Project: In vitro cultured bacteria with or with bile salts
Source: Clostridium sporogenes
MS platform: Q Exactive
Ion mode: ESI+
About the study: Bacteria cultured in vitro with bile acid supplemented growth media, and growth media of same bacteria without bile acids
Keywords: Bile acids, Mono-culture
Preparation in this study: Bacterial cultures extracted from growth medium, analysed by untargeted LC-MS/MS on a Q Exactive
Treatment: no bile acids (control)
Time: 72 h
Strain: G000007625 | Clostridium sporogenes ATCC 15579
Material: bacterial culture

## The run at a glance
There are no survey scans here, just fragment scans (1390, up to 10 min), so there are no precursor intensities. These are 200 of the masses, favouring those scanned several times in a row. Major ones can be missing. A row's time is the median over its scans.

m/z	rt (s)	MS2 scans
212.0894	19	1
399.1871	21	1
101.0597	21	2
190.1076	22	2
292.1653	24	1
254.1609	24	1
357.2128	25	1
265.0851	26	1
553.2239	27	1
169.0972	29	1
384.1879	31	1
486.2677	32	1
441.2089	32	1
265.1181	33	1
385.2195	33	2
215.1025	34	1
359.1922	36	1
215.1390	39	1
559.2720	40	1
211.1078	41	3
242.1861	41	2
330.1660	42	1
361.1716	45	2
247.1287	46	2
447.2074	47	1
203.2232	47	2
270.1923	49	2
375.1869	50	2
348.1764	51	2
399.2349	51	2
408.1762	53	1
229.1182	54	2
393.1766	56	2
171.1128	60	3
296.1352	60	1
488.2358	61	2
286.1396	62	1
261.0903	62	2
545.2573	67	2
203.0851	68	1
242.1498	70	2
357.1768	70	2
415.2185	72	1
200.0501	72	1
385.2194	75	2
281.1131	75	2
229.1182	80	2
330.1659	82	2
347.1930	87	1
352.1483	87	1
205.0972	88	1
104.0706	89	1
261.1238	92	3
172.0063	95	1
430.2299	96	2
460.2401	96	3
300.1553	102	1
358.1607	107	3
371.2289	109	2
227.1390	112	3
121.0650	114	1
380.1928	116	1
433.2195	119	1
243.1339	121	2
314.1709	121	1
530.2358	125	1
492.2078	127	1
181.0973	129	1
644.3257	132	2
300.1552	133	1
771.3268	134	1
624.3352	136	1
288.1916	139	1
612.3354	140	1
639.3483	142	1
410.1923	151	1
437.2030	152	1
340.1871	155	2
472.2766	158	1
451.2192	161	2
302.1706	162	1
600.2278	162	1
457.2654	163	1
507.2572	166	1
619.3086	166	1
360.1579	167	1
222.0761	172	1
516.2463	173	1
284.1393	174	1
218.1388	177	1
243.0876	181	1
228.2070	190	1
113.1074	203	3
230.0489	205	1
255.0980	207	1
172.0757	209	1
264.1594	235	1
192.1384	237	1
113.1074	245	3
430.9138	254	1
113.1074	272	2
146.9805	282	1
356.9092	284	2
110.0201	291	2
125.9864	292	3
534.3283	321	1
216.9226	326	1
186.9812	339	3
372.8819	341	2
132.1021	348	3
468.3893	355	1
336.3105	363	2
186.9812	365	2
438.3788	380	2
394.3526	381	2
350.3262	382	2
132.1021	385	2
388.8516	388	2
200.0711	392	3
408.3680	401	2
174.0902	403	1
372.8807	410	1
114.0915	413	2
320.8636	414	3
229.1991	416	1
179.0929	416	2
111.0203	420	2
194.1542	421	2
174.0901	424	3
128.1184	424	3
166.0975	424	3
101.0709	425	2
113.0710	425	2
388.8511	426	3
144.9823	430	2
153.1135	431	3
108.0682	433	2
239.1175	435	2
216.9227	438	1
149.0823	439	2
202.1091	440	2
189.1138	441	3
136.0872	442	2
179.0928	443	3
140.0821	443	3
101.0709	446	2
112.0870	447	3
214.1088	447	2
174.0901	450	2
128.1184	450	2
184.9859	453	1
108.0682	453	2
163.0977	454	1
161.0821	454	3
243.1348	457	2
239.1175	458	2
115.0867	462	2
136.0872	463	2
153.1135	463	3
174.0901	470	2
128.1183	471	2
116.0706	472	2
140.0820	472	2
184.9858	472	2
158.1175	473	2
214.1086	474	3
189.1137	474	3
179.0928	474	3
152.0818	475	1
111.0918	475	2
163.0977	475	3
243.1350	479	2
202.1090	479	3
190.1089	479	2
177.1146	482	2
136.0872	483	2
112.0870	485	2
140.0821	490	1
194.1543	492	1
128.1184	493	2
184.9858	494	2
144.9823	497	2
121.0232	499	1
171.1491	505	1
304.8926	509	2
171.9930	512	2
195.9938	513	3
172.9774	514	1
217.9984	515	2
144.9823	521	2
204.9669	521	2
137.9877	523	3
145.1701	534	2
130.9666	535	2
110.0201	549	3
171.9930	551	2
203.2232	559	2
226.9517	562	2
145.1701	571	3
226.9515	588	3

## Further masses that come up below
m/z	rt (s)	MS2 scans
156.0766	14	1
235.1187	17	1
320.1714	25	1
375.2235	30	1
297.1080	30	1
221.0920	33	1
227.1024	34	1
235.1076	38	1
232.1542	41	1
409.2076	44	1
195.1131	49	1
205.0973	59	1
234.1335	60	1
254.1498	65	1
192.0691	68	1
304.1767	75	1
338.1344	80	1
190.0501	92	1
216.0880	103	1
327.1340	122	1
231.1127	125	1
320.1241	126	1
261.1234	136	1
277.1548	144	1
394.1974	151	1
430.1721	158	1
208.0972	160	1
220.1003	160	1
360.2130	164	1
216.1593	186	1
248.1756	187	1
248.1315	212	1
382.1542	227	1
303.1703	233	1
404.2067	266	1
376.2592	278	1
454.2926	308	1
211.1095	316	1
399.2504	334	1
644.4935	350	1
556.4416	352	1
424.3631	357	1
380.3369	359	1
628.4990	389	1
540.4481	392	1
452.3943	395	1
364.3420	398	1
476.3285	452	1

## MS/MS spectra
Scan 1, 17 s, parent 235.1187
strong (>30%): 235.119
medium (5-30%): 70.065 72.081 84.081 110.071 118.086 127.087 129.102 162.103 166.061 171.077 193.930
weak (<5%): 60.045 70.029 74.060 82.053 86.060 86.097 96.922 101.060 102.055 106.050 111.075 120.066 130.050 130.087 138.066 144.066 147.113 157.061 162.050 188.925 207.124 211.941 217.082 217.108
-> Tentatively Cyclo(his-pro), O=C1C(Cc2cnc[nH]2)N=C(O)C2CCCN12 (C11H14N4O2, [M+H]+). (p = 0.69).
Peaks: 60.045 C2H6NO+ (C9H9N3O lost); 70.029 C3H4NO+ (C8H11N3O lost); 70.065 C4H8N+ (C7H7N3O2 lost); 72.081 C4H10N+ (C7H5N3O2 lost); 74.060 C3H8NO+ (C8H7N3O lost); 84.081 C5H10N+ (C6H5N3O2 lost); 86.060 C4H8NO+ (C7H7N3O lost); 86.097 C5H12N+ (C6H3N3O2 lost); 101.060 C5H9O2+ (C6H6N4 lost); 102.055 C4H8NO2+ (C7H7N3 lost); 110.071 C5H8N3+ (C6H7NO2 lost); 118.086 C5H12NO2+ (C6H3N3 lost); 127.087 C6H11N2O+ (C5H4N2O lost); 130.087 C6H12NO2+ (C5H3N3 lost); 138.066 C6H8N3O+ (C5H7NO lost); 162.103 C9H12N3+ (C2H3NO2 lost); 166.061 C7H8N3O2+ (C4H7N lost); 207.124 C10H15N4O+ (CO lost); 217.108 C11H13N4O+ (H2O lost); 235.119 C11H15N4O2+ (precursor)
Possible structures for C11H14N4O2 [M+H]+ (probability): 0.69 Cyclo(his-pro), O=C1C(Cc2cnc[nH]2)N=C(O)C2CCCN12; 0.31 other

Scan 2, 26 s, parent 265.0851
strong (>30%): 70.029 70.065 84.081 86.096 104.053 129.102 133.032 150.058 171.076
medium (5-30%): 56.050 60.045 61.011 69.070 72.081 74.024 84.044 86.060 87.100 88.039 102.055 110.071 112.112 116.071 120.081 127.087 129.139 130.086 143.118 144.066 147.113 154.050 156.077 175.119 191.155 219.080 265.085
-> [M+H]+ of C9H16N2O5S; a weak lead is CSCCC(NC(=O)CC(N)C(=O)O)C(=O)O or something close to it. (p = 0.51).
Peaks: 56.050 C3H6N+; 60.045 C2H6NO+; 61.011 C2H5S+; 69.070 C5H9+ (C4H8N2O5S lost); 70.029 C3H4NO+ (C6H13NO4S lost); 70.065 C4H8N+ (C5H9NO5S lost); 72.081 C4H10N+ (C5H7NO5S lost); 74.024 C2H4NO2+ (C7H13NO3S lost); 84.044 C4H6NO+ (C5H11NO4S lost); 84.081 C5H10N+ (C4H7NO5S lost); 86.060 C4H8NO+ (C5H9NO4S lost); 86.096 C5H12N+ (C4H5NO5S lost); 88.039 C3H6NO2+ (C6H11NO3S lost); 102.055 C4H8NO2+ (C5H9NO3S lost); 104.053 C4H10NS+ (C5H7NO5 lost); 112.112 C7H14N+ (C2H3NO5S lost); 116.071 C5H10NO2+ (C4H7NO3S lost); 120.081 C8H10N+; 127.087 C6H11N2O+ (C3H6O4S lost); 129.102 C6H13N2O+ (C3H4O4S lost); 129.139 C7H17N2+ (C2O5S lost); 130.086 C6H12NO2+ (C3H5NO3S lost); 133.032 C5H9O2S+ (C4H8N2O3 lost); 143.118 C7H15N2O+ (C2H2O4S lost); 144.066 C6H10NO3+ (C3H7NO2S lost); 147.113 C6H15N2O2+ (C3H2O3S lost); 150.058 C5H12NO2S+ (C4H5NO3 lost); 154.050 C7H8NO3+; 171.076 C7H11N2O3+ (C2H6O2S lost); 219.080 C8H15N2O3S+ (CH2O2 lost); 265.085 C9H17N2O5S+ (precursor)
Possible structures for C9H16N2O5S [M+H]+ (probability): 0.38 CSCCC(NC(=O)CC(N)C(=O)O)C(=O)O; 0.13 Asp-Met, CSCCC(NC(=O)C(N)CC(=O)O)C(=O)O; 0.06 Methionyl-Aspartate, CSCCC(N)C(=O)NC(CC(=O)O)C(=O)O; 0.43 other

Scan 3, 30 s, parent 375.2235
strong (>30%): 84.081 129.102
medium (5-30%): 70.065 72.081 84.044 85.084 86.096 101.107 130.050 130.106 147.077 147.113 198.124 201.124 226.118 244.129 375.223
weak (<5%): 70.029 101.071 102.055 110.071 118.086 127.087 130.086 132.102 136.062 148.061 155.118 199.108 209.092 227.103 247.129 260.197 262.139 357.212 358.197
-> [M+H]+ of C16H30N4O6; a weak lead is Asp-Lys-Leu, CC(C)CC(NC(=O)C(CCCCN)NC(=O)C(N)CC(=O)O)C(=O)O or something close to it. (p = 0.52). Class: Polypeptides.
Peaks: 70.065 C4H8N+; 72.081 C4H10N+; 84.044 C4H6NO+; 84.081 C5H10N+; 86.096 C5H12N+; 101.107 C5H13N2+; 129.102 C6H13N2O+; 130.050 C5H8NO3+; 130.086 C6H12NO2+; 147.077 C5H11N2O3+; 147.113 C6H15N2O2+; 198.124 C9H16N3O2+ (C7H15NO4 lost); 201.124 C9H17N2O3+ (C7H14N2O3 lost); 226.118 C10H16N3O3+ (C6H15NO3 lost); 244.129 C10H18N3O4+ (C6H13NO2 lost); 357.212 C16H29N4O5+ (H2O lost); 375.223 C16H31N4O6+ (precursor)
Possible structures for C16H30N4O6 [M+H]+ (probability): 0.10 Asp-Lys-Leu, CC(C)CC(NC(=O)C(CCCCN)NC(=O)C(N)CC(=O)O)C(=O)O; 0.05 Asp-Lys-Ile, CCC(C)C(NC(=O)C(CCCCN)NC(=O)C(N)CC(=O)O)C(=O)O; 0.85 other

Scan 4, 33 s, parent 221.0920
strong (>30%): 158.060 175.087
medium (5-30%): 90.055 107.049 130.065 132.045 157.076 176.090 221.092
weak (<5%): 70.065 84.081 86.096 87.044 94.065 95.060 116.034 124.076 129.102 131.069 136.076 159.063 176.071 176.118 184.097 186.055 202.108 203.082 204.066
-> Tentatively Oxindolylalanine, NC(CC1C(=O)Nc2ccccc21)C(=O)O (C11H12N2O3, [M+H]+). (p = 0.62).
Peaks: 90.055 C3H8NO2+ (C8H5NO lost); 107.049 C7H7O+ (C4H6N2O2 lost); 130.065 C9H8N+ (C2H5NO3 lost); 132.045 C8H6NO+ (C3H7NO2 lost); 157.076 C10H9N2+ (CH2O2 + H2O lost); 158.060 C10H8NO+ (CH5NO2 lost); 175.087 C10H11N2O+ (CH2O2 lost); 221.092 C11H13N2O3+ (precursor)
Possible structures for C11H12N2O3 [M+H]+ (probability): 0.62 Oxindolylalanine, NC(CC1C(=O)Nc2ccccc21)C(=O)O; 0.04 O=C(O)C1CC2c3ccccc3NOC2N1; 0.04 2-(3-amino-2-oxo-3,4-dihydro-1H-quinolin-4-yl)acetic acid, NC1C(=O)Nc2ccccc2C1CC(=O)O; 0.03 O=C(O)C1CC2(O)c3ccccc3NC2N1; 0.27 other

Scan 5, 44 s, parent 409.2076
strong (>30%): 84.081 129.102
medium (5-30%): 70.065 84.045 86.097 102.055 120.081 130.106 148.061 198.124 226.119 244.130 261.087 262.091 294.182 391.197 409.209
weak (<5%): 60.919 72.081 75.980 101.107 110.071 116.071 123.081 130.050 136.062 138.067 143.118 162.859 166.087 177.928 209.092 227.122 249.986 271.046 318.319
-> [M+H]+ of C19H28N4O6; probably Asp-Lys-Phe, NCCCCC(NC(=O)C(N)CC(=O)O)C(=O)NC(Cc1ccccc1)C(=O)O or a near isomer. (p = 0.74).
Peaks: 70.065 C4H8N+; 72.081 C4H10N+; 84.045 C4H6NO+; 84.081 C5H10N+; 86.097 C5H12N+; 102.055 C4H8NO2+; 116.071 C5H10NO2+; 120.081 C8H10N+; 129.102 C6H13N2O+; 138.067 C6H8N3O+; 148.061 C5H10NO4+; 198.124 C9H16N3O2+; 209.092 C10H13N2O3+; 226.119 C10H16N3O3+ (C9H13NO3 lost); 244.130 C10H18N3O4+ (C9H11NO2 lost); 261.087 C13H13N2O4+ (C6H16N2O2 lost); 294.182 C15H24N3O3+ (C4H5NO3 lost); 391.197 C19H27N4O5+ (H2O lost); 409.209 C19H29N4O6+ (precursor)

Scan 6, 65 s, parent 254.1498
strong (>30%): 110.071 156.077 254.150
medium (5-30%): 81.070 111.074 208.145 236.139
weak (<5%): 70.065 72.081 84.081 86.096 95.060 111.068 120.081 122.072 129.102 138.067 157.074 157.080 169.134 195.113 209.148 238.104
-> [M+H]+ of C12H19N3O3; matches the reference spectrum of CCCCCC(=O)NC(Cc1c[nH]cn1)C(=O)O. The spectrum does not separate it from His-C6:0 (CCCCCC(=O)NC(Cc1ncc[nH]1)C(=O)O).
Peaks: 70.065 C4H8N+ (C8H12N2O3 lost); 72.081 C4H10N+ (C8H10N2O3 lost); 81.070 C6H9+ (C6H11N3O3 lost); 84.081 C5H10N+ (C7H10N2O3 lost); 86.096 C5H12N+ (C7H8N2O3 lost); 95.060 C5H7N2+ (C7H13NO3 lost); 110.071 C5H8N3+ (C7H12O3 lost); 120.081 C8H10N+ (C4H10N2O3 lost); 156.077 C6H10N3O2+ (C6H10O lost); 208.145 C11H18N3O+ (CH2O2 lost); 236.139 C12H18N3O2+ (H2O lost); 254.150 C12H20N3O3+ (precursor)

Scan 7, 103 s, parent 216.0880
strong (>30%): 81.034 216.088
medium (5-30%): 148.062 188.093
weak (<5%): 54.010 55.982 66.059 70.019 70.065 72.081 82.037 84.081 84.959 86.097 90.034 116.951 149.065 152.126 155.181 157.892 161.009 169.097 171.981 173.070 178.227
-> Likely kinetin, c1coc(CNc2[nH]cnc3ncnc2-3)c1 (C10H9N5O, [M+H]+). (p = 0.71).
Peaks: 81.034 C5H5O+ (piece *Cc1ccco1); 148.062 C6H6N5+ (piece *CNc1[nH]cnc2ncnc1-2); 188.093 C9H10N5+ (CO lost); 216.088 C10H10N5O+ (precursor)
Possible structures for C10H9N5O [M+H]+ (probability): 0.71 kinetin, c1coc(CNc2[nH]cnc3ncnc2-3)c1; 0.06 N-(furan-2-ylmethyl)-1H-pyrazolo[5,4-d]pyrimidin-4-amine, c1coc(CN=c2ncnc3[nH][nH]cc2-3)c1; 0.23 other

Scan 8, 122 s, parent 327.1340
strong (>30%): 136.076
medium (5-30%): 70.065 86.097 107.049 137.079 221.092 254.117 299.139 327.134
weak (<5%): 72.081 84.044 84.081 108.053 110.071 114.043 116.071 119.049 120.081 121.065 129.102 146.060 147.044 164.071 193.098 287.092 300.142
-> [M+H]+ of C18H18N2O4; probably O=C1NC(Cc2ccc(O)cc2)C(=O)NC1Cc1ccc(O)cc1 or a near isomer. (p = 0.77). Class: Carboxylic acids and derivatives.
Peaks: 70.065 C4H8N+; 86.097 C5H12N+; 107.049 C7H7O+; 136.076 C8H10NO+ (C10H9NO3 lost); 221.092 C11H13N2O3+ (C7H6O lost); 254.117 C16H16NO2+ (C2H3NO2 lost); 299.139 C17H19N2O3+ (CO lost); 327.134 C18H19N2O4+ (precursor)

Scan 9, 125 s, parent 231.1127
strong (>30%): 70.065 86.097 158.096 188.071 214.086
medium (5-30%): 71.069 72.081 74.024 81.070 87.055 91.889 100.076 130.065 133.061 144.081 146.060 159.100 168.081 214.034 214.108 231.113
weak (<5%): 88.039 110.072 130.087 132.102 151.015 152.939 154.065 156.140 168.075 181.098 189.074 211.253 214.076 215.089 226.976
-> Likely Tetrahydroharman-3-carboxylic acid, CC1NC(C(=O)O)Cc2c1[nH]c1ccccc21 (C13H14N2O2, [M+H]+). (p = 0.88). Class: Harmala alkaloids.
Peaks: 70.065 C4H8N+ (C9H7NO2 lost); 72.081 C4H10N+ (C9H5NO2 lost); 74.024 C2H4NO2+ (C11H11N lost); 81.070 C6H9+ (C7H6N2O2 lost); 87.055 C3H7N2O+ (C10H8O lost); 88.039 C3H6NO2+ (C10H9N lost); 100.076 C5H10NO+ (C8H5NO lost); 130.065 C9H8N+ indolylmethyl (quinolinium); 144.081 C10H10N+ (C3H5NO2 lost); 146.060 C9H8NO+ (C4H7NO lost); 154.065 C11H8N+ (C2H7NO2 lost); 158.096 C11H12N+ (C2H3NO2 lost); 168.081 C12H10N+ (CH5NO2 lost); 181.098 C9H13N2O2+ (C4H2 lost); 188.071 C11H10NO2+ (C2H5N lost); 214.086 C13H12NO2+ (NH3 lost); 231.113 C13H15N2O2+ (precursor)
Possible structures for C13H14N2O2 [M+H]+ (probability): 0.88 Tetrahydroharman-3-carboxylic acid, CC1NC(C(=O)O)Cc2c1[nH]c1ccccc21; 0.12 other

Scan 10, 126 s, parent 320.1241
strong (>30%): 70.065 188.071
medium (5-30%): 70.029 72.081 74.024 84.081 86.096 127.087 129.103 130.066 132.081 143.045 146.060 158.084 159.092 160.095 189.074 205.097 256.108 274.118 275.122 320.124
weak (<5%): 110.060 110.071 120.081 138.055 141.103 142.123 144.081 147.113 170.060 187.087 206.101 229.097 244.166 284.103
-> [M+H]+ of C15H17N3O5; a weak lead is NC(CC(=O)NC(Cc1c[nH]c2ccccc12)C(=O)O)C(=O)O or something close to it. (p = 0.52). Class: Carboxylic acids and derivatives.
Peaks: 70.029 C3H4NO+; 70.065 C4H8N+; 72.081 C4H10N+; 74.024 C2H4NO2+; 84.081 C5H10N+; 86.096 C5H12N+; 110.071 C5H8N3+; 120.081 C8H10N+; 127.087 C6H11N2O+ (C9H7NO4 lost); 129.103 C6H13N2O+ (C9H5NO4 lost); 130.066 C9H8N+ (C6H10N2O5 lost); 132.081 C9H10N+ (C6H8N2O5 lost); 138.055 C7H8NO2+ (C8H10N2O3 lost); 141.103 C7H13N2O+ (C8H5NO4 lost); 143.045 C5H7N2O3+ (C10H11NO2 lost); 146.060 C9H8NO+ (C6H10N2O4 lost); 159.092 C10H11N2+ (C5H7NO5 lost); 170.060 C11H8NO+ (C4H10N2O4 lost); 187.087 C11H11N2O+ (C4H7NO4 lost); 188.071 C11H10NO2+ (C4H8N2O3 lost); 205.097 C11H13N2O2+ (C4H5NO3 lost); 256.108 C14H14N3O2+ (CH2O2 + H2O lost); 274.118 C14H16N3O3+ (CH2O2 lost); 320.124 C15H18N3O5+ (precursor)
Possible structures for C15H17N3O5 [M+H]+ (probability): 0.40 NC(CC(=O)NC(Cc1c[nH]c2ccccc12)C(=O)O)C(=O)O; 0.21 aspartyltryptophan, NC(CC(=O)O)C(=O)NC(Cc1c[nH]c2ccccc12)C(=O)O; 0.39 other

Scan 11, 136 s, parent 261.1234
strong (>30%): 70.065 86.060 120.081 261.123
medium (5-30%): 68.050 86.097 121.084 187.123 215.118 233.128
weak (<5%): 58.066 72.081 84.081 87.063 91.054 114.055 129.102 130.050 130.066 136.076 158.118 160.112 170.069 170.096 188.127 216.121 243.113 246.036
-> [M+H]+ of C14H16N2O3; probably cyclo(-L-Phe-D-6-Hyp), O=C1C(Cc2ccccc2)N=C(O)C2(O)CCCN12 or a near isomer. (p = 0.71). Class: Carboxylic acids and derivatives.
Peaks: 68.050 C4H6N+ (C10H11NO3 lost); 70.065 C4H8N+ (C10H9NO3 lost); 86.060 C4H8NO+ (C10H9NO2 lost); 86.097 C5H12N+ (C9H5NO3 lost); 120.081 C8H10N+ (C6H7NO3 lost); 170.096 C12H12N+ (C2H5NO3 lost); 187.123 C12H15N2+ (C2H2O3 lost); 215.118 C13H15N2O+ (CH2O2 lost); 233.128 C13H17N2O2+ (CO lost); 243.113 C14H15N2O2+ (H2O lost); 261.123 C14H17N2O3+ (precursor)

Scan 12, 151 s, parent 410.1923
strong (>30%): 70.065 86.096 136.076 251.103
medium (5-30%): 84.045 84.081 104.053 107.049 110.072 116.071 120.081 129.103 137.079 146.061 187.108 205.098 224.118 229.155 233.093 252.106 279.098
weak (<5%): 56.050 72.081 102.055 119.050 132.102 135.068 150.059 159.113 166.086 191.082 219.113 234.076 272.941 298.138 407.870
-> [M+H]+ of C19H27N3O7; a weak lead is Asp-Tyr-Ile, CCC(C)C(NC(=O)C(Cc1ccc(O)cc1)NC(=O)C(N)CC(=O)O)C(=O)O or something close to it. (p = 0.51).
Peaks: 70.065 C4H8N+; 72.081 C4H10N+; 84.045 C4H6NO+; 84.081 C5H10N+; 86.096 C5H12N+; 107.049 C7H7O+; 110.072 C5H8N3+; 116.071 C5H10NO2+; 120.081 C8H10N+; 129.103 C6H13N2O+; 132.102 C6H14NO2+; 136.076 C8H10NO+; 146.061 C9H8NO+; 187.108 C8H15N2O3+; 205.098 C11H13N2O2+; 224.118 C14H14N3+; 229.155 C11H21N2O3+ (C8H7NO4 lost); 233.093 C12H13N2O3+ (C7H15NO4 lost); 234.076 C12H12NO4+ (C7H16N2O3 lost); 251.103 C12H15N2O4+ (C7H13NO3 lost); 279.098 C13H15N2O5+ (C6H13NO2 lost)

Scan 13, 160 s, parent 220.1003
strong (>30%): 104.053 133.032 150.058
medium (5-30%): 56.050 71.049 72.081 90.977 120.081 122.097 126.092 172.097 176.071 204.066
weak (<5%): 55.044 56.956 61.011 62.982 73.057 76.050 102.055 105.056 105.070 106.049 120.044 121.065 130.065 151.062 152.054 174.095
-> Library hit: Met-C4:0; C9H17NO3S; [M+H]+; CCCC(=O)NC(CCSC)C(=O)O. No standard was run, so an isomer is possible.
Peaks: 56.050 C3H6N+ (C6H12O3S lost); 61.011 C2H5S+ (C7H13NO3 lost); 71.049 C4H7O+ (piece *C(=O)CCC); 102.055 C4H8NO2+ (C5H10OS lost); 104.053 C4H10NS+ (C5H8O3 lost); 126.092 C7H12NO+ (C2H6O2S lost); 133.032 C5H9O2S+ (piece *C(CCSC)C(=O)O); 150.058 C5H12NO2S+ (piece *NC(CCSC)C(=O)O); 172.097 C8H14NO3+ (CH4S lost); 174.095 C8H16NOS+ (CH2O2 lost)

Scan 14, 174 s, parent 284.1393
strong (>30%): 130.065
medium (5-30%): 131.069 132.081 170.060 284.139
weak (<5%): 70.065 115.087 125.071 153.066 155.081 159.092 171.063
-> [M+H]+ of cyclo(L-Trp-L-Pro) (C16H17N3O2); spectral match. O=C1NC(Cc2c[nH]c3ccccc23)C(=O)N2CCCC12. Class: Organic acids and derivatives > Carboxylic acids and derivatives.
Peaks: 115.087 C5H11N2O+ (C11H7NO lost); 125.071 C6H9N2O+ (C10H9NO lost); 130.065 C9H8N+ indolylmethyl (quinolinium); 132.081 C9H10N+ (piece *Cc1c[nH]c2ccccc12); 153.066 C7H9N2O2+ (piece *C1NC(=O)C2CCCN2C1=O); 155.081 C7H11N2O2+ (piece *C1NC(=O)C2CCCN2C1=O); 159.092 C10H11N2+ tryptophan immonium; 170.060 C11H8NO+ (C5H10N2O lost); 284.139 C16H18N3O2+ (precursor)

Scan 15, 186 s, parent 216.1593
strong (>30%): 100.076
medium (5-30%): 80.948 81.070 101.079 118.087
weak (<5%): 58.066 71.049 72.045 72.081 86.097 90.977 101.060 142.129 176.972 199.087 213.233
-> [M+H]+ of C11H21NO3; a weak lead is Val-C6:0, CCCCCC(=O)NC(C(=O)O)C(C)C or something close to it. (p = 0.58).
Peaks: 72.081 C4H10N+ (C7H12O3 lost); 81.070 C6H9+ (C5H13NO3 lost); 100.076 C5H10NO+ (C6H12O2 lost); 101.060 C5H9O2+ (C6H13NO lost); 118.087 C5H12NO2+ (C6H10O lost)

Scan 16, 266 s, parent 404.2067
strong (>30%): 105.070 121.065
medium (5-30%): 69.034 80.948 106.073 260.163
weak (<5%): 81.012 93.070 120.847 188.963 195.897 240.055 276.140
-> Tentatively Cc1ccc(C2OC3COC(c4ccc(C)cc4)OC3C(C(O)CO)O2)cc1 (C22H26O6, [M+NH4]+). (p = 0.61).
Peaks: 69.034 C4H5O+; 93.070 C7H9+; 105.070 C8H9+; 121.065 C8H9O+; 276.140 C19H18NO+
Possible structures for C22H26O6 [M+NH4]+ (probability): 0.61 Cc1ccc(C2OC3COC(c4ccc(C)cc4)OC3C(C(O)CO)O2)cc1; 0.39 other

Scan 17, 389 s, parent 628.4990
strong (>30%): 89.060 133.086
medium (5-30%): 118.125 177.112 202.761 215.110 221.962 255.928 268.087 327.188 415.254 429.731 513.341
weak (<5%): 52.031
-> [M+NH4]+ of C32H66O10; a weak lead is CCCCCCCCCCCCCCOCCOCCOCCOCCOCCOCCOCCOCCOCCO or something close to it. (p = 0.64). Class: Organooxygen compounds.
Peaks: 89.060 C4H9O2+; 133.086 C6H13O3+; 177.112 C8H17O4+; 415.254 C18H39O10+

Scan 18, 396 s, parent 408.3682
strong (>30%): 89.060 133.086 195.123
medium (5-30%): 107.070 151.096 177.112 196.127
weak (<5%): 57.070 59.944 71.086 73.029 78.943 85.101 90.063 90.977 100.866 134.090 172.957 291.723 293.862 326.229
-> [M+NH4]+ of C22H46O5; a weak lead is 2-[2-[2-(2-tetradecoxyethoxy)ethoxy]ethoxy]ethanol, CCCCCCCCCCCCCCOCCOCCOCCOCCO or something close to it. (p = 0.64).
Peaks: 107.070 C4H11O3+; 151.096 C6H15O4+; 195.123 C8H19O5+

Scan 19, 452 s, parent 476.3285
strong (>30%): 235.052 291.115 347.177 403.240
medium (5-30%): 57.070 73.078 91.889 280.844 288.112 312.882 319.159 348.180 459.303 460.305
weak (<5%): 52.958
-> Tentatively bis(2,4-ditert-butylphenyl) hydrogen phosphite, CC(C)(C)c1ccc(OP(O)Oc2ccc(C(C)(C)C)cc2C(C)(C)C)c(C(C)(C)C)c1 (C28H43O3P, [M+NH4]+). (p = 0.57). Class: Benzene and substituted derivatives.
Peaks: 57.070 C4H9+; 235.052 C12H12O3P+; 291.115 C16H20O3P+ (C12H27N lost); 347.177 C20H28O3P+ (C8H19N lost); 403.240 C24H36O3P+ (C4H11N lost); 459.303 C28H44O3P+ (NH3 lost)
Possible structures for C28H43O3P [M+NH4]+ (probability): 0.57 bis(2,4-ditert-butylphenyl) hydrogen phosphite, CC(C)(C)c1ccc(OP(O)Oc2ccc(C(C)(C)C)cc2C(C)(C)C)c(C(C)(C)C)c1; 0.43 other

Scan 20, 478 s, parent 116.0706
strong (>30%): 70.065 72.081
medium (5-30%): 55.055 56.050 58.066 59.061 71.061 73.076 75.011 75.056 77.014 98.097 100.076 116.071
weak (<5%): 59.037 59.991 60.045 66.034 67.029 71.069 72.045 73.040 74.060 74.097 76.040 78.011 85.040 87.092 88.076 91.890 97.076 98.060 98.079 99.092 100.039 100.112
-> Likely Proline, O=C(O)C1CCCN1 (C5H9NO2, [M+H]+). (p = 0.71). Class: Carboxylic acids and derivatives.
Peaks: 55.055 C4H7+ (CH3NO2 lost); 56.050 C3H6N+ (C2H4O2 lost); 58.066 C3H8N+ (C2H2O2 lost); 70.065 C4H8N+ pyrrolinium (proline/pyrrolidine immonium); 72.081 C4H10N+ (CO2 lost); 74.060 C3H8NO+ (C2H2O lost); 76.040 C2H6NO2+ (C3H4 lost); 116.071 C5H10NO2+ (precursor)
Possible structures for C5H9NO2 [M+H]+ (probability): 0.71 Proline, O=C(O)C1CCCN1; 0.05 2-(prop-1-enylamino)acetic acid, CC=CNCC(=O)O; 0.24 other

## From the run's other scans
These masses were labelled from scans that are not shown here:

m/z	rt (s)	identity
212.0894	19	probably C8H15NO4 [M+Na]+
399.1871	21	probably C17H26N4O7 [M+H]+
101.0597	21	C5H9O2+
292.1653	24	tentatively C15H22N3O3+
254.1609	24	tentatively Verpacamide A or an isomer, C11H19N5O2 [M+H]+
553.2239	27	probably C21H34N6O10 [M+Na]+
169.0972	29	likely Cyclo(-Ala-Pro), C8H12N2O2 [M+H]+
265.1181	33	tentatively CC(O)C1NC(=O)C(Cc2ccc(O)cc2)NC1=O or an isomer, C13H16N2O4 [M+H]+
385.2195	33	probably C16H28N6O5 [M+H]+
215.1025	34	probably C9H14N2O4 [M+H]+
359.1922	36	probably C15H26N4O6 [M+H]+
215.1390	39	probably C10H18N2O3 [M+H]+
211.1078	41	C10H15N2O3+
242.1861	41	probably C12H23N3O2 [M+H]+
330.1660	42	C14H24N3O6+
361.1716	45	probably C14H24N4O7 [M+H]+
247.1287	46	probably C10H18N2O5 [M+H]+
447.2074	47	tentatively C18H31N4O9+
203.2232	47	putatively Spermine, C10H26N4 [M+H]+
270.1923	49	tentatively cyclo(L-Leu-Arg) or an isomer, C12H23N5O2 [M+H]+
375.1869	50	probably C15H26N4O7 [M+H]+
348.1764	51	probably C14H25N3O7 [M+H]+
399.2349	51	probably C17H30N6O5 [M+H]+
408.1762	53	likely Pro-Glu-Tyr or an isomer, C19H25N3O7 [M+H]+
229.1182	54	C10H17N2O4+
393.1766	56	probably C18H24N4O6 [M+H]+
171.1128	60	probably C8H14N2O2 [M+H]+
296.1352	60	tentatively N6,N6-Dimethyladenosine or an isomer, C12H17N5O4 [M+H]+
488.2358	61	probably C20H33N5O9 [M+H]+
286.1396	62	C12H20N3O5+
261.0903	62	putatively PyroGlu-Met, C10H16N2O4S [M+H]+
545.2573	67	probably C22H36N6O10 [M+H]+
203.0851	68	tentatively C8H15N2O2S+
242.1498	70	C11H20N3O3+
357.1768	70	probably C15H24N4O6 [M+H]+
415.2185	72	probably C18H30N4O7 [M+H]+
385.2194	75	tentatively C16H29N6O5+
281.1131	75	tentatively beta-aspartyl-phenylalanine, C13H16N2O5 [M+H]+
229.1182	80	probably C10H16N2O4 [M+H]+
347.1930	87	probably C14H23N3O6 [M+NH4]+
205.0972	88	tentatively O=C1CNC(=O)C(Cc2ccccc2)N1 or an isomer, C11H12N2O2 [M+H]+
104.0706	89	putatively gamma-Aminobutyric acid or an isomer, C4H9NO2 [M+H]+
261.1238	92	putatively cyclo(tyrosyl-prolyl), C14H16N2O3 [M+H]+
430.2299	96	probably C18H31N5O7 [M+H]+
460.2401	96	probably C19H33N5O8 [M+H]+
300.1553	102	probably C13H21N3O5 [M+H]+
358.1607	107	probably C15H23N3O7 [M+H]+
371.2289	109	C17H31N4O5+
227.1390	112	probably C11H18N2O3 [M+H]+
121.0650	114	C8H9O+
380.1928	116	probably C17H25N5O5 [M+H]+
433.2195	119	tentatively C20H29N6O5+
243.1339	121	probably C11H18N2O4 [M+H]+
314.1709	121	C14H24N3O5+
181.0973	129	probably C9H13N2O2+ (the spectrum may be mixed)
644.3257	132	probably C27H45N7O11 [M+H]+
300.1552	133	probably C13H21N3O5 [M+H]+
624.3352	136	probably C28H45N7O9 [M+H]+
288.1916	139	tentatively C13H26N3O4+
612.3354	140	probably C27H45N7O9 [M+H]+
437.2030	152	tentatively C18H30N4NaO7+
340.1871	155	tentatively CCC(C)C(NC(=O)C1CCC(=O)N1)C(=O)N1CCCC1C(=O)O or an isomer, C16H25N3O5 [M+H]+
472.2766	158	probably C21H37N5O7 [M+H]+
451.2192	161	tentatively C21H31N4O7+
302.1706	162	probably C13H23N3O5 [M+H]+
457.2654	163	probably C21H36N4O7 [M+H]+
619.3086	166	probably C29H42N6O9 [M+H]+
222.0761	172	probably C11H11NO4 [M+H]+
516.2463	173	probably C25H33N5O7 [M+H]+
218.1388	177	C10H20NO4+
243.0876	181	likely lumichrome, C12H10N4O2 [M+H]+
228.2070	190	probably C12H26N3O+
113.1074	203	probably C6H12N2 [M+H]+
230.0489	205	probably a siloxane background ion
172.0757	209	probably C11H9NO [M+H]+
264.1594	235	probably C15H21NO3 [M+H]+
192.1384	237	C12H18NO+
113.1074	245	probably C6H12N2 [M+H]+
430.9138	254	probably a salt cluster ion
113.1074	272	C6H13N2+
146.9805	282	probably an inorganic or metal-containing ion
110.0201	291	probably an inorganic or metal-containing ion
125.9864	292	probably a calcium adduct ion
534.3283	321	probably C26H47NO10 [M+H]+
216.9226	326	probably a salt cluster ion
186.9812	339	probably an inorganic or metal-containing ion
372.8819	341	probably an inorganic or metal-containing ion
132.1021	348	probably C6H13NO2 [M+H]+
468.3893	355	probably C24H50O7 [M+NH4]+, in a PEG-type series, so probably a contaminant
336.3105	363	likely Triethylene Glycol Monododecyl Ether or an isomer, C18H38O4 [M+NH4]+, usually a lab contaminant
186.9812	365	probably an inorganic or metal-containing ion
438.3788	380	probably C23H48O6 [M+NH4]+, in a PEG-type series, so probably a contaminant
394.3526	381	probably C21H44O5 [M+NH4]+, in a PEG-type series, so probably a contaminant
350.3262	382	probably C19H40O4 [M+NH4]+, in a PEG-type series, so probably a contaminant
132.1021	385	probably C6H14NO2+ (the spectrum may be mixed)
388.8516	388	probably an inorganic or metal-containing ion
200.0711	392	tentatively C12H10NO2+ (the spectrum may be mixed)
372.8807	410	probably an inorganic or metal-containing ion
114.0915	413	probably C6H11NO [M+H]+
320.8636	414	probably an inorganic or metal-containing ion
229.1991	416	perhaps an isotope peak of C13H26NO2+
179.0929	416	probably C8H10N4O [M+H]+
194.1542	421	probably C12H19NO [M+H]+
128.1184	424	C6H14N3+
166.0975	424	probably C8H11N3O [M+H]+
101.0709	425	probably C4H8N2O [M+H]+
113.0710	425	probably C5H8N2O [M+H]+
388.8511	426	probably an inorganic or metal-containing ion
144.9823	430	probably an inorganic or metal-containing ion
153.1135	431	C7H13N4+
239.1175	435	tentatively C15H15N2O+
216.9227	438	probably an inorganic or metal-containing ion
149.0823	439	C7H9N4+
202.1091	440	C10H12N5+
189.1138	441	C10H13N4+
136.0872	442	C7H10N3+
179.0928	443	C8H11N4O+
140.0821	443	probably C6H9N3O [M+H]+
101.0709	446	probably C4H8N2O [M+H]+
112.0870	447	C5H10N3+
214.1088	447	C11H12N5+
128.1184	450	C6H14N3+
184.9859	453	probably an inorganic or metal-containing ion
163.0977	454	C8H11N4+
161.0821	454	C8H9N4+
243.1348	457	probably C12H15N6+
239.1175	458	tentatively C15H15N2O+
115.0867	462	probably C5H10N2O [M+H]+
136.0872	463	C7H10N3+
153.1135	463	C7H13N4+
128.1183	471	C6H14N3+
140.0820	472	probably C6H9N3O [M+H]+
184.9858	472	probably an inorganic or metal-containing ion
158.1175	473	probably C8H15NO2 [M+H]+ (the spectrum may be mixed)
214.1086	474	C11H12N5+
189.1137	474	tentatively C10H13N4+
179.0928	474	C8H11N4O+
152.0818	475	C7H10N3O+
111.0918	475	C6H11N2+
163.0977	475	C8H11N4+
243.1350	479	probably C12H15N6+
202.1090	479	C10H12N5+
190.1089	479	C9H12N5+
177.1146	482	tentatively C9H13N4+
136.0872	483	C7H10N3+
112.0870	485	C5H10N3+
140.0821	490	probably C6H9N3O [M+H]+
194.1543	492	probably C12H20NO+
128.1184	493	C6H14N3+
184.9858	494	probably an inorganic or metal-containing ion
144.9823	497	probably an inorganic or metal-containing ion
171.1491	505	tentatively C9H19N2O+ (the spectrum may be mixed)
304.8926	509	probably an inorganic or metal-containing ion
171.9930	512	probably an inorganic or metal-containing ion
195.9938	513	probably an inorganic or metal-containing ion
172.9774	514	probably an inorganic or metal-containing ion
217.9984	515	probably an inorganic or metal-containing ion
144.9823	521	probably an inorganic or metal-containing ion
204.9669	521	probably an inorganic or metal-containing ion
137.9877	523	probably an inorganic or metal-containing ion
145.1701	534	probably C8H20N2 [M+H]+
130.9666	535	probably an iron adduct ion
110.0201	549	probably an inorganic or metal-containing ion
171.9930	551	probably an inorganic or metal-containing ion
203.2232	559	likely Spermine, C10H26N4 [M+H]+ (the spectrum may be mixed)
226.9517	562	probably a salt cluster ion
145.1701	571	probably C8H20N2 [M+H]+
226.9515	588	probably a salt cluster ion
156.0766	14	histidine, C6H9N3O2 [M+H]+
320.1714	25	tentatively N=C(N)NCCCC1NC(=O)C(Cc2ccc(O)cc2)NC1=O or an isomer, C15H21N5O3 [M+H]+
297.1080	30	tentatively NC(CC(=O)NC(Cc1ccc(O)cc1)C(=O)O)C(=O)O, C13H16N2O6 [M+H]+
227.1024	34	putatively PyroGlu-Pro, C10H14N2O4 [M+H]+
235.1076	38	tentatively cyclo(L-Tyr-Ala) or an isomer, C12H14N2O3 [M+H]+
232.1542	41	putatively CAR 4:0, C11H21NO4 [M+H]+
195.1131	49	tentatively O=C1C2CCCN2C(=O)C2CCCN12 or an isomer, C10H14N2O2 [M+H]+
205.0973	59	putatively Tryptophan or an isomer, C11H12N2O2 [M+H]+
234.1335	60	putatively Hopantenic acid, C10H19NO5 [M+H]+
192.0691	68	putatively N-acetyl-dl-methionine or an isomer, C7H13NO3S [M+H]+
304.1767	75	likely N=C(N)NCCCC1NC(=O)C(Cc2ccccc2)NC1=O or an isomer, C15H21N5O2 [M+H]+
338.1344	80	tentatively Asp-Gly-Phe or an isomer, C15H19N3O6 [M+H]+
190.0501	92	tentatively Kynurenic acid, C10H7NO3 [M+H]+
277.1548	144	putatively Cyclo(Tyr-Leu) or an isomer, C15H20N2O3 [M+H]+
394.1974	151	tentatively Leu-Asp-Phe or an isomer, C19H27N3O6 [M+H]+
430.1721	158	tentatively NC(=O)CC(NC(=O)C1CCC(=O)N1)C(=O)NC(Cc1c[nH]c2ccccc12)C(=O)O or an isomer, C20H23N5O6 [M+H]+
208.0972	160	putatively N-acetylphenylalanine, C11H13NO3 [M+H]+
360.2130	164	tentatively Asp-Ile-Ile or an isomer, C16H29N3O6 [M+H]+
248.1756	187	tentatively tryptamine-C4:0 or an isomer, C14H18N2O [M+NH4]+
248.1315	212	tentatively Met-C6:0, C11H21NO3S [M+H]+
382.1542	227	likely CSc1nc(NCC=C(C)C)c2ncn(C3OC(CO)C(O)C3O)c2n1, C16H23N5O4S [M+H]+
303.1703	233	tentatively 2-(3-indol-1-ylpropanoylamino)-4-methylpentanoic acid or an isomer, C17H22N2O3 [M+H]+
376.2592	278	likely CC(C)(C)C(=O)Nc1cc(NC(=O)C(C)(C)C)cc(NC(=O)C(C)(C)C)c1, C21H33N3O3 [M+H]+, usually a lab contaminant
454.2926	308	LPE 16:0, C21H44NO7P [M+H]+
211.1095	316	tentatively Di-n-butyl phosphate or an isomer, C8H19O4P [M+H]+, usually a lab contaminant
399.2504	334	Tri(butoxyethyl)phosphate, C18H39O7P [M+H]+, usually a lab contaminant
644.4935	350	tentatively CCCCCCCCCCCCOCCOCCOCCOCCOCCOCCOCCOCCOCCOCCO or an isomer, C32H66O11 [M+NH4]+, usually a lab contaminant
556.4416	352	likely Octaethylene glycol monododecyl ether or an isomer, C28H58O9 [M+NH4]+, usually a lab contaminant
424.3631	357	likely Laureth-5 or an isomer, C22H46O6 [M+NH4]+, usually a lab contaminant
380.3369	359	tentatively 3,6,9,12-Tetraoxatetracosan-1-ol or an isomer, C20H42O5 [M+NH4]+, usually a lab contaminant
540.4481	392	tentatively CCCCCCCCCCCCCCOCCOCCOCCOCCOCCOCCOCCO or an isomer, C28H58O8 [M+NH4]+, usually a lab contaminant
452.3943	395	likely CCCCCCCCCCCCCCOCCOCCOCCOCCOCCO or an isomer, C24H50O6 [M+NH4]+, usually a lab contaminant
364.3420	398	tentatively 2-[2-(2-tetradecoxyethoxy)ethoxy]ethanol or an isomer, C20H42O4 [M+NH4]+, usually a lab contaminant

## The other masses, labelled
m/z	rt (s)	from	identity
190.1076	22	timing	probably [M+H]+ of the molecule that gives 212.0894 (C8H15NO4)
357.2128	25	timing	probably [M+H-H2O]+ of the molecule that gives 375.2235 (tentatively Asp-Lys-Leu or an isomer)
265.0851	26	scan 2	tentatively CSCCC(NC(=O)CC(N)C(=O)O)C(=O)O or an isomer, C9H16N2O5S [M+H]+
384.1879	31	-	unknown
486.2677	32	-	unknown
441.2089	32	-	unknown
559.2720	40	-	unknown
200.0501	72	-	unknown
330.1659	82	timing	probably [M+H]+ of the molecule that gives 347.1930 (C14H23N3O6)
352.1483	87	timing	probably [M+Na]+ of the molecule that gives 347.1930 (C14H23N3O6)
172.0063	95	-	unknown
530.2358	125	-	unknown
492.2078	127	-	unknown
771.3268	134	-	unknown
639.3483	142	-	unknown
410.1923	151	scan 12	tentatively Asp-Tyr-Ile or an isomer, C19H27N3O7 [M+H]+
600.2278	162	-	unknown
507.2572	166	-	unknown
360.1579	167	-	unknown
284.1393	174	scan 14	putatively cyclo(L-Trp-L-Pro), C16H17N3O2 [M+H]+
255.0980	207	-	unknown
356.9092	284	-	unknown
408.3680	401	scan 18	tentatively 2-[2-[2-(2-tetradecoxyethoxy)ethoxy]ethoxy]ethanol or an isomer, C22H46O5 [M+NH4]+, usually a lab contaminant
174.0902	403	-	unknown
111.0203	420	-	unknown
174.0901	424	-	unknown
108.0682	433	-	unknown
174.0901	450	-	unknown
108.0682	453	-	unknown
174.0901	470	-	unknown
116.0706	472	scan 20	likely Proline, C5H9NO2 [M+H]+
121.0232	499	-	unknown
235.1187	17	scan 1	tentatively Cyclo(his-pro), C11H14N4O2 [M+H]+
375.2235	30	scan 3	tentatively Asp-Lys-Leu or an isomer, C16H30N4O6 [M+H]+
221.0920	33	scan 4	tentatively Oxindolylalanine, C11H12N2O3 [M+H]+
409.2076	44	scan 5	likely Asp-Lys-Phe or an isomer, C19H28N4O6 [M+H]+
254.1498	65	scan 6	putatively CCCCCC(=O)NC(Cc1c[nH]cn1)C(=O)O or an isomer, C12H19N3O3 [M+H]+
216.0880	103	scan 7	likely kinetin, C10H9N5O [M+H]+
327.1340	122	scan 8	likely O=C1NC(Cc2ccc(O)cc2)C(=O)NC1Cc1ccc(O)cc1 or an isomer, C18H18N2O4 [M+H]+
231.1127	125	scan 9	likely Tetrahydroharman-3-carboxylic acid, C13H14N2O2 [M+H]+
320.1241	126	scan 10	tentatively NC(CC(=O)NC(Cc1c[nH]c2ccccc12)C(=O)O)C(=O)O or an isomer, C15H17N3O5 [M+H]+
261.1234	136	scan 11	likely cyclo(-L-Phe-D-6-Hyp) or an isomer, C14H16N2O3 [M+H]+
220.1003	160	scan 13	putatively Met-C4:0, C9H17NO3S [M+H]+
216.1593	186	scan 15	tentatively Val-C6:0 or an isomer, C11H21NO3 [M+H]+
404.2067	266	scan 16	tentatively Cc1ccc(C2OC3COC(c4ccc(C)cc4)OC3C(C(O)CO)O2)cc1, C22H26O6 [M+NH4]+
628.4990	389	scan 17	tentatively CCCCCCCCCCCCCCOCCOCCOCCOCCOCCOCCOCCOCCOCCO or an isomer, C32H66O10 [M+NH4]+, usually a lab contaminant
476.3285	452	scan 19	tentatively bis(2,4-ditert-butylphenyl) hydrogen phosphite, C28H43O3P [M+NH4]+, usually a lab contaminant

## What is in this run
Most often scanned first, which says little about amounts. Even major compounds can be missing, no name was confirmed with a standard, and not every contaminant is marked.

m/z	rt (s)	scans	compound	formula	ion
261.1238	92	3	putatively cyclo(tyrosyl-prolyl)	C14H16N2O3	[M+H]+
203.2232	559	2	likely Spermine (the spectrum may be mixed)	C10H26N4	[M+H]+
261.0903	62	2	putatively PyroGlu-Met	C10H16N2O4S	[M+H]+
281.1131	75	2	tentatively beta-aspartyl-phenylalanine	C13H16N2O5	[M+H]+
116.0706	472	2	likely Proline	C5H9NO2	[M+H]+
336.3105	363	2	likely Triethylene Glycol Monododecyl Ether or an isomer, usually a lab contaminant	C18H38O4	[M+NH4]+
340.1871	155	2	tentatively CCC(C)C(NC(=O)C1CCC(=O)N1)C(=O)N1CCCC1C(=O)O or an isomer	C16H25N3O5	[M+H]+
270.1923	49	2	tentatively cyclo(L-Leu-Arg) or an isomer	C12H23N5O2	[M+H]+
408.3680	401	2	tentatively 2-[2-[2-(2-tetradecoxyethoxy)ethoxy]ethoxy]ethanol or an isomer, usually a lab contaminant	C22H46O5	[M+NH4]+
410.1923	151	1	tentatively Asp-Tyr-Ile or an isomer	C19H27N3O7	[M+H]+
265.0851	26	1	tentatively CSCCC(NC(=O)CC(N)C(=O)O)C(=O)O or an isomer	C9H16N2O5S	[M+H]+
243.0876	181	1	likely lumichrome	C12H10N4O2	[M+H]+
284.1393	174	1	putatively cyclo(L-Trp-L-Pro)	C16H17N3O2	[M+H]+
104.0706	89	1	putatively gamma-Aminobutyric acid or an isomer	C4H9NO2	[M+H]+
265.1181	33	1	tentatively CC(O)C1NC(=O)C(Cc2ccc(O)cc2)NC1=O or an isomer	C13H16N2O4	[M+H]+
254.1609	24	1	tentatively Verpacamide A or an isomer	C11H19N5O2	[M+H]+
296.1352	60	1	tentatively N6,N6-Dimethyladenosine or an isomer	C12H17N5O4	[M+H]+
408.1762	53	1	likely Pro-Glu-Tyr or an isomer	C19H25N3O7	[M+H]+
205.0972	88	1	tentatively O=C1CNC(=O)C(Cc2ccccc2)N1 or an isomer	C11H12N2O2	[M+H]+
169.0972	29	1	likely Cyclo(-Ala-Pro)	C8H12N2O2	[M+H]+
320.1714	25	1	tentatively N=C(N)NCCCC1NC(=O)C(Cc2ccc(O)cc2)NC1=O or an isomer	C15H21N5O3	[M+H]+
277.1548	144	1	putatively Cyclo(Tyr-Leu) or an isomer	C15H20N2O3	[M+H]+
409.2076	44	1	likely Asp-Lys-Phe or an isomer	C19H28N4O6	[M+H]+
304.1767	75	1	likely N=C(N)NCCCC1NC(=O)C(Cc2ccccc2)NC1=O or an isomer	C15H21N5O2	[M+H]+
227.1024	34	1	putatively PyroGlu-Pro	C10H14N2O4	[M+H]+
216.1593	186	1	tentatively Val-C6:0 or an isomer	C11H21NO3	[M+H]+
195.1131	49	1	tentatively O=C1C2CCCN2C(=O)C2CCCN12 or an isomer	C10H14N2O2	[M+H]+
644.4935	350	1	tentatively CCCCCCCCCCCCOCCOCCOCCOCCOCCOCCOCCOCCOCCOCCO or an isomer, usually a lab contaminant	C32H66O11	[M+NH4]+
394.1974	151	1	tentatively Leu-Asp-Phe or an isomer	C19H27N3O6	[M+H]+
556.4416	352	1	likely Octaethylene glycol monododecyl ether or an isomer, usually a lab contaminant	C28H58O9	[M+NH4]+
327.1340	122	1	likely O=C1NC(Cc2ccc(O)cc2)C(=O)NC1Cc1ccc(O)cc1 or an isomer	C18H18N2O4	[M+H]+
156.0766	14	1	histidine	C6H9N3O2	[M+H]+
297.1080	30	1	tentatively NC(CC(=O)NC(Cc1ccc(O)cc1)C(=O)O)C(=O)O	C13H16N2O6	[M+H]+
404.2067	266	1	tentatively Cc1ccc(C2OC3COC(c4ccc(C)cc4)OC3C(C(O)CO)O2)cc1	C22H26O6	[M+NH4]+
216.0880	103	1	likely kinetin	C10H9N5O	[M+H]+
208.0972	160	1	putatively N-acetylphenylalanine	C11H13NO3	[M+H]+
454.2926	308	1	LPE 16:0	C21H44NO7P	[M+H]+
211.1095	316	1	tentatively Di-n-butyl phosphate or an isomer, usually a lab contaminant	C8H19O4P	[M+H]+
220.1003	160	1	putatively Met-C4:0	C9H17NO3S	[M+H]+
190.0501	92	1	tentatively Kynurenic acid	C10H7NO3	[M+H]+
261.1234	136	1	likely cyclo(-L-Phe-D-6-Hyp) or an isomer	C14H16N2O3	[M+H]+
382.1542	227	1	likely CSc1nc(NCC=C(C)C)c2ncn(C3OC(CO)C(O)C3O)c2n1	C16H23N5O4S	[M+H]+
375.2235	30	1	tentatively Asp-Lys-Leu or an isomer	C16H30N4O6	[M+H]+
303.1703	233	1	tentatively 2-(3-indol-1-ylpropanoylamino)-4-methylpentanoic acid or an isomer	C17H22N2O3	[M+H]+
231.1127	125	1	likely Tetrahydroharman-3-carboxylic acid	C13H14N2O2	[M+H]+
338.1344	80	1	tentatively Asp-Gly-Phe or an isomer	C15H19N3O6	[M+H]+
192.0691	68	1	putatively N-acetyl-dl-methionine or an isomer	C7H13NO3S	[M+H]+
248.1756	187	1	tentatively tryptamine-C4:0 or an isomer	C14H18N2O	[M+NH4]+
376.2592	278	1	likely CC(C)(C)C(=O)Nc1cc(NC(=O)C(C)(C)C)cc(NC(=O)C(C)(C)C)c1, usually a lab contaminant	C21H33N3O3	[M+H]+
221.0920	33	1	tentatively Oxindolylalanine	C11H12N2O3	[M+H]+
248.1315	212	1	tentatively Met-C6:0	C11H21NO3S	[M+H]+
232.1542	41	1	putatively CAR 4:0	C11H21NO4	[M+H]+
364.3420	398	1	tentatively 2-[2-(2-tetradecoxyethoxy)ethoxy]ethanol or an isomer, usually a lab contaminant	C20H42O4	[M+NH4]+
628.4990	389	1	tentatively CCCCCCCCCCCCCCOCCOCCOCCOCCOCCOCCOCCOCCOCCO or an isomer, usually a lab contaminant	C32H66O10	[M+NH4]+
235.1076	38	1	tentatively cyclo(L-Tyr-Ala) or an isomer	C12H14N2O3	[M+H]+
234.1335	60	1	putatively Hopantenic acid	C10H19NO5	[M+H]+
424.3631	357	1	likely Laureth-5 or an isomer, usually a lab contaminant	C22H46O6	[M+NH4]+
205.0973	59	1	putatively Tryptophan or an isomer	C11H12N2O2	[M+H]+
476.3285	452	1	tentatively bis(2,4-ditert-butylphenyl) hydrogen phosphite, usually a lab contaminant	C28H43O3P	[M+NH4]+
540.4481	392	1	tentatively CCCCCCCCCCCCCCOCCOCCOCCOCCOCCOCCOCCO or an isomer, usually a lab contaminant	C28H58O8	[M+NH4]+
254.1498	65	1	putatively CCCCCC(=O)NC(Cc1c[nH]cn1)C(=O)O or an isomer	C12H19N3O3	[M+H]+
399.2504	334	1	Tri(butoxyethyl)phosphate, usually a lab contaminant	C18H39O7P	[M+H]+
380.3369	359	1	tentatively 3,6,9,12-Tetraoxatetracosan-1-ol or an isomer, usually a lab contaminant	C20H42O5	[M+NH4]+
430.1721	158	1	tentatively NC(=O)CC(NC(=O)C1CCC(=O)N1)C(=O)NC(Cc1c[nH]c2ccccc12)C(=O)O or an isomer	C20H23N5O6	[M+H]+
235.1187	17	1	tentatively Cyclo(his-pro)	C11H14N4O2	[M+H]+
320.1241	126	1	tentatively NC(CC(=O)NC(Cc1c[nH]c2ccccc12)C(=O)O)C(=O)O or an isomer	C15H17N3O5	[M+H]+
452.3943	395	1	likely CCCCCCCCCCCCCCOCCOCCOCCOCCOCCO or an isomer, usually a lab contaminant	C24H50O6	[M+NH4]+
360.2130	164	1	tentatively Asp-Ile-Ile or an isomer	C16H29N3O6	[M+H]+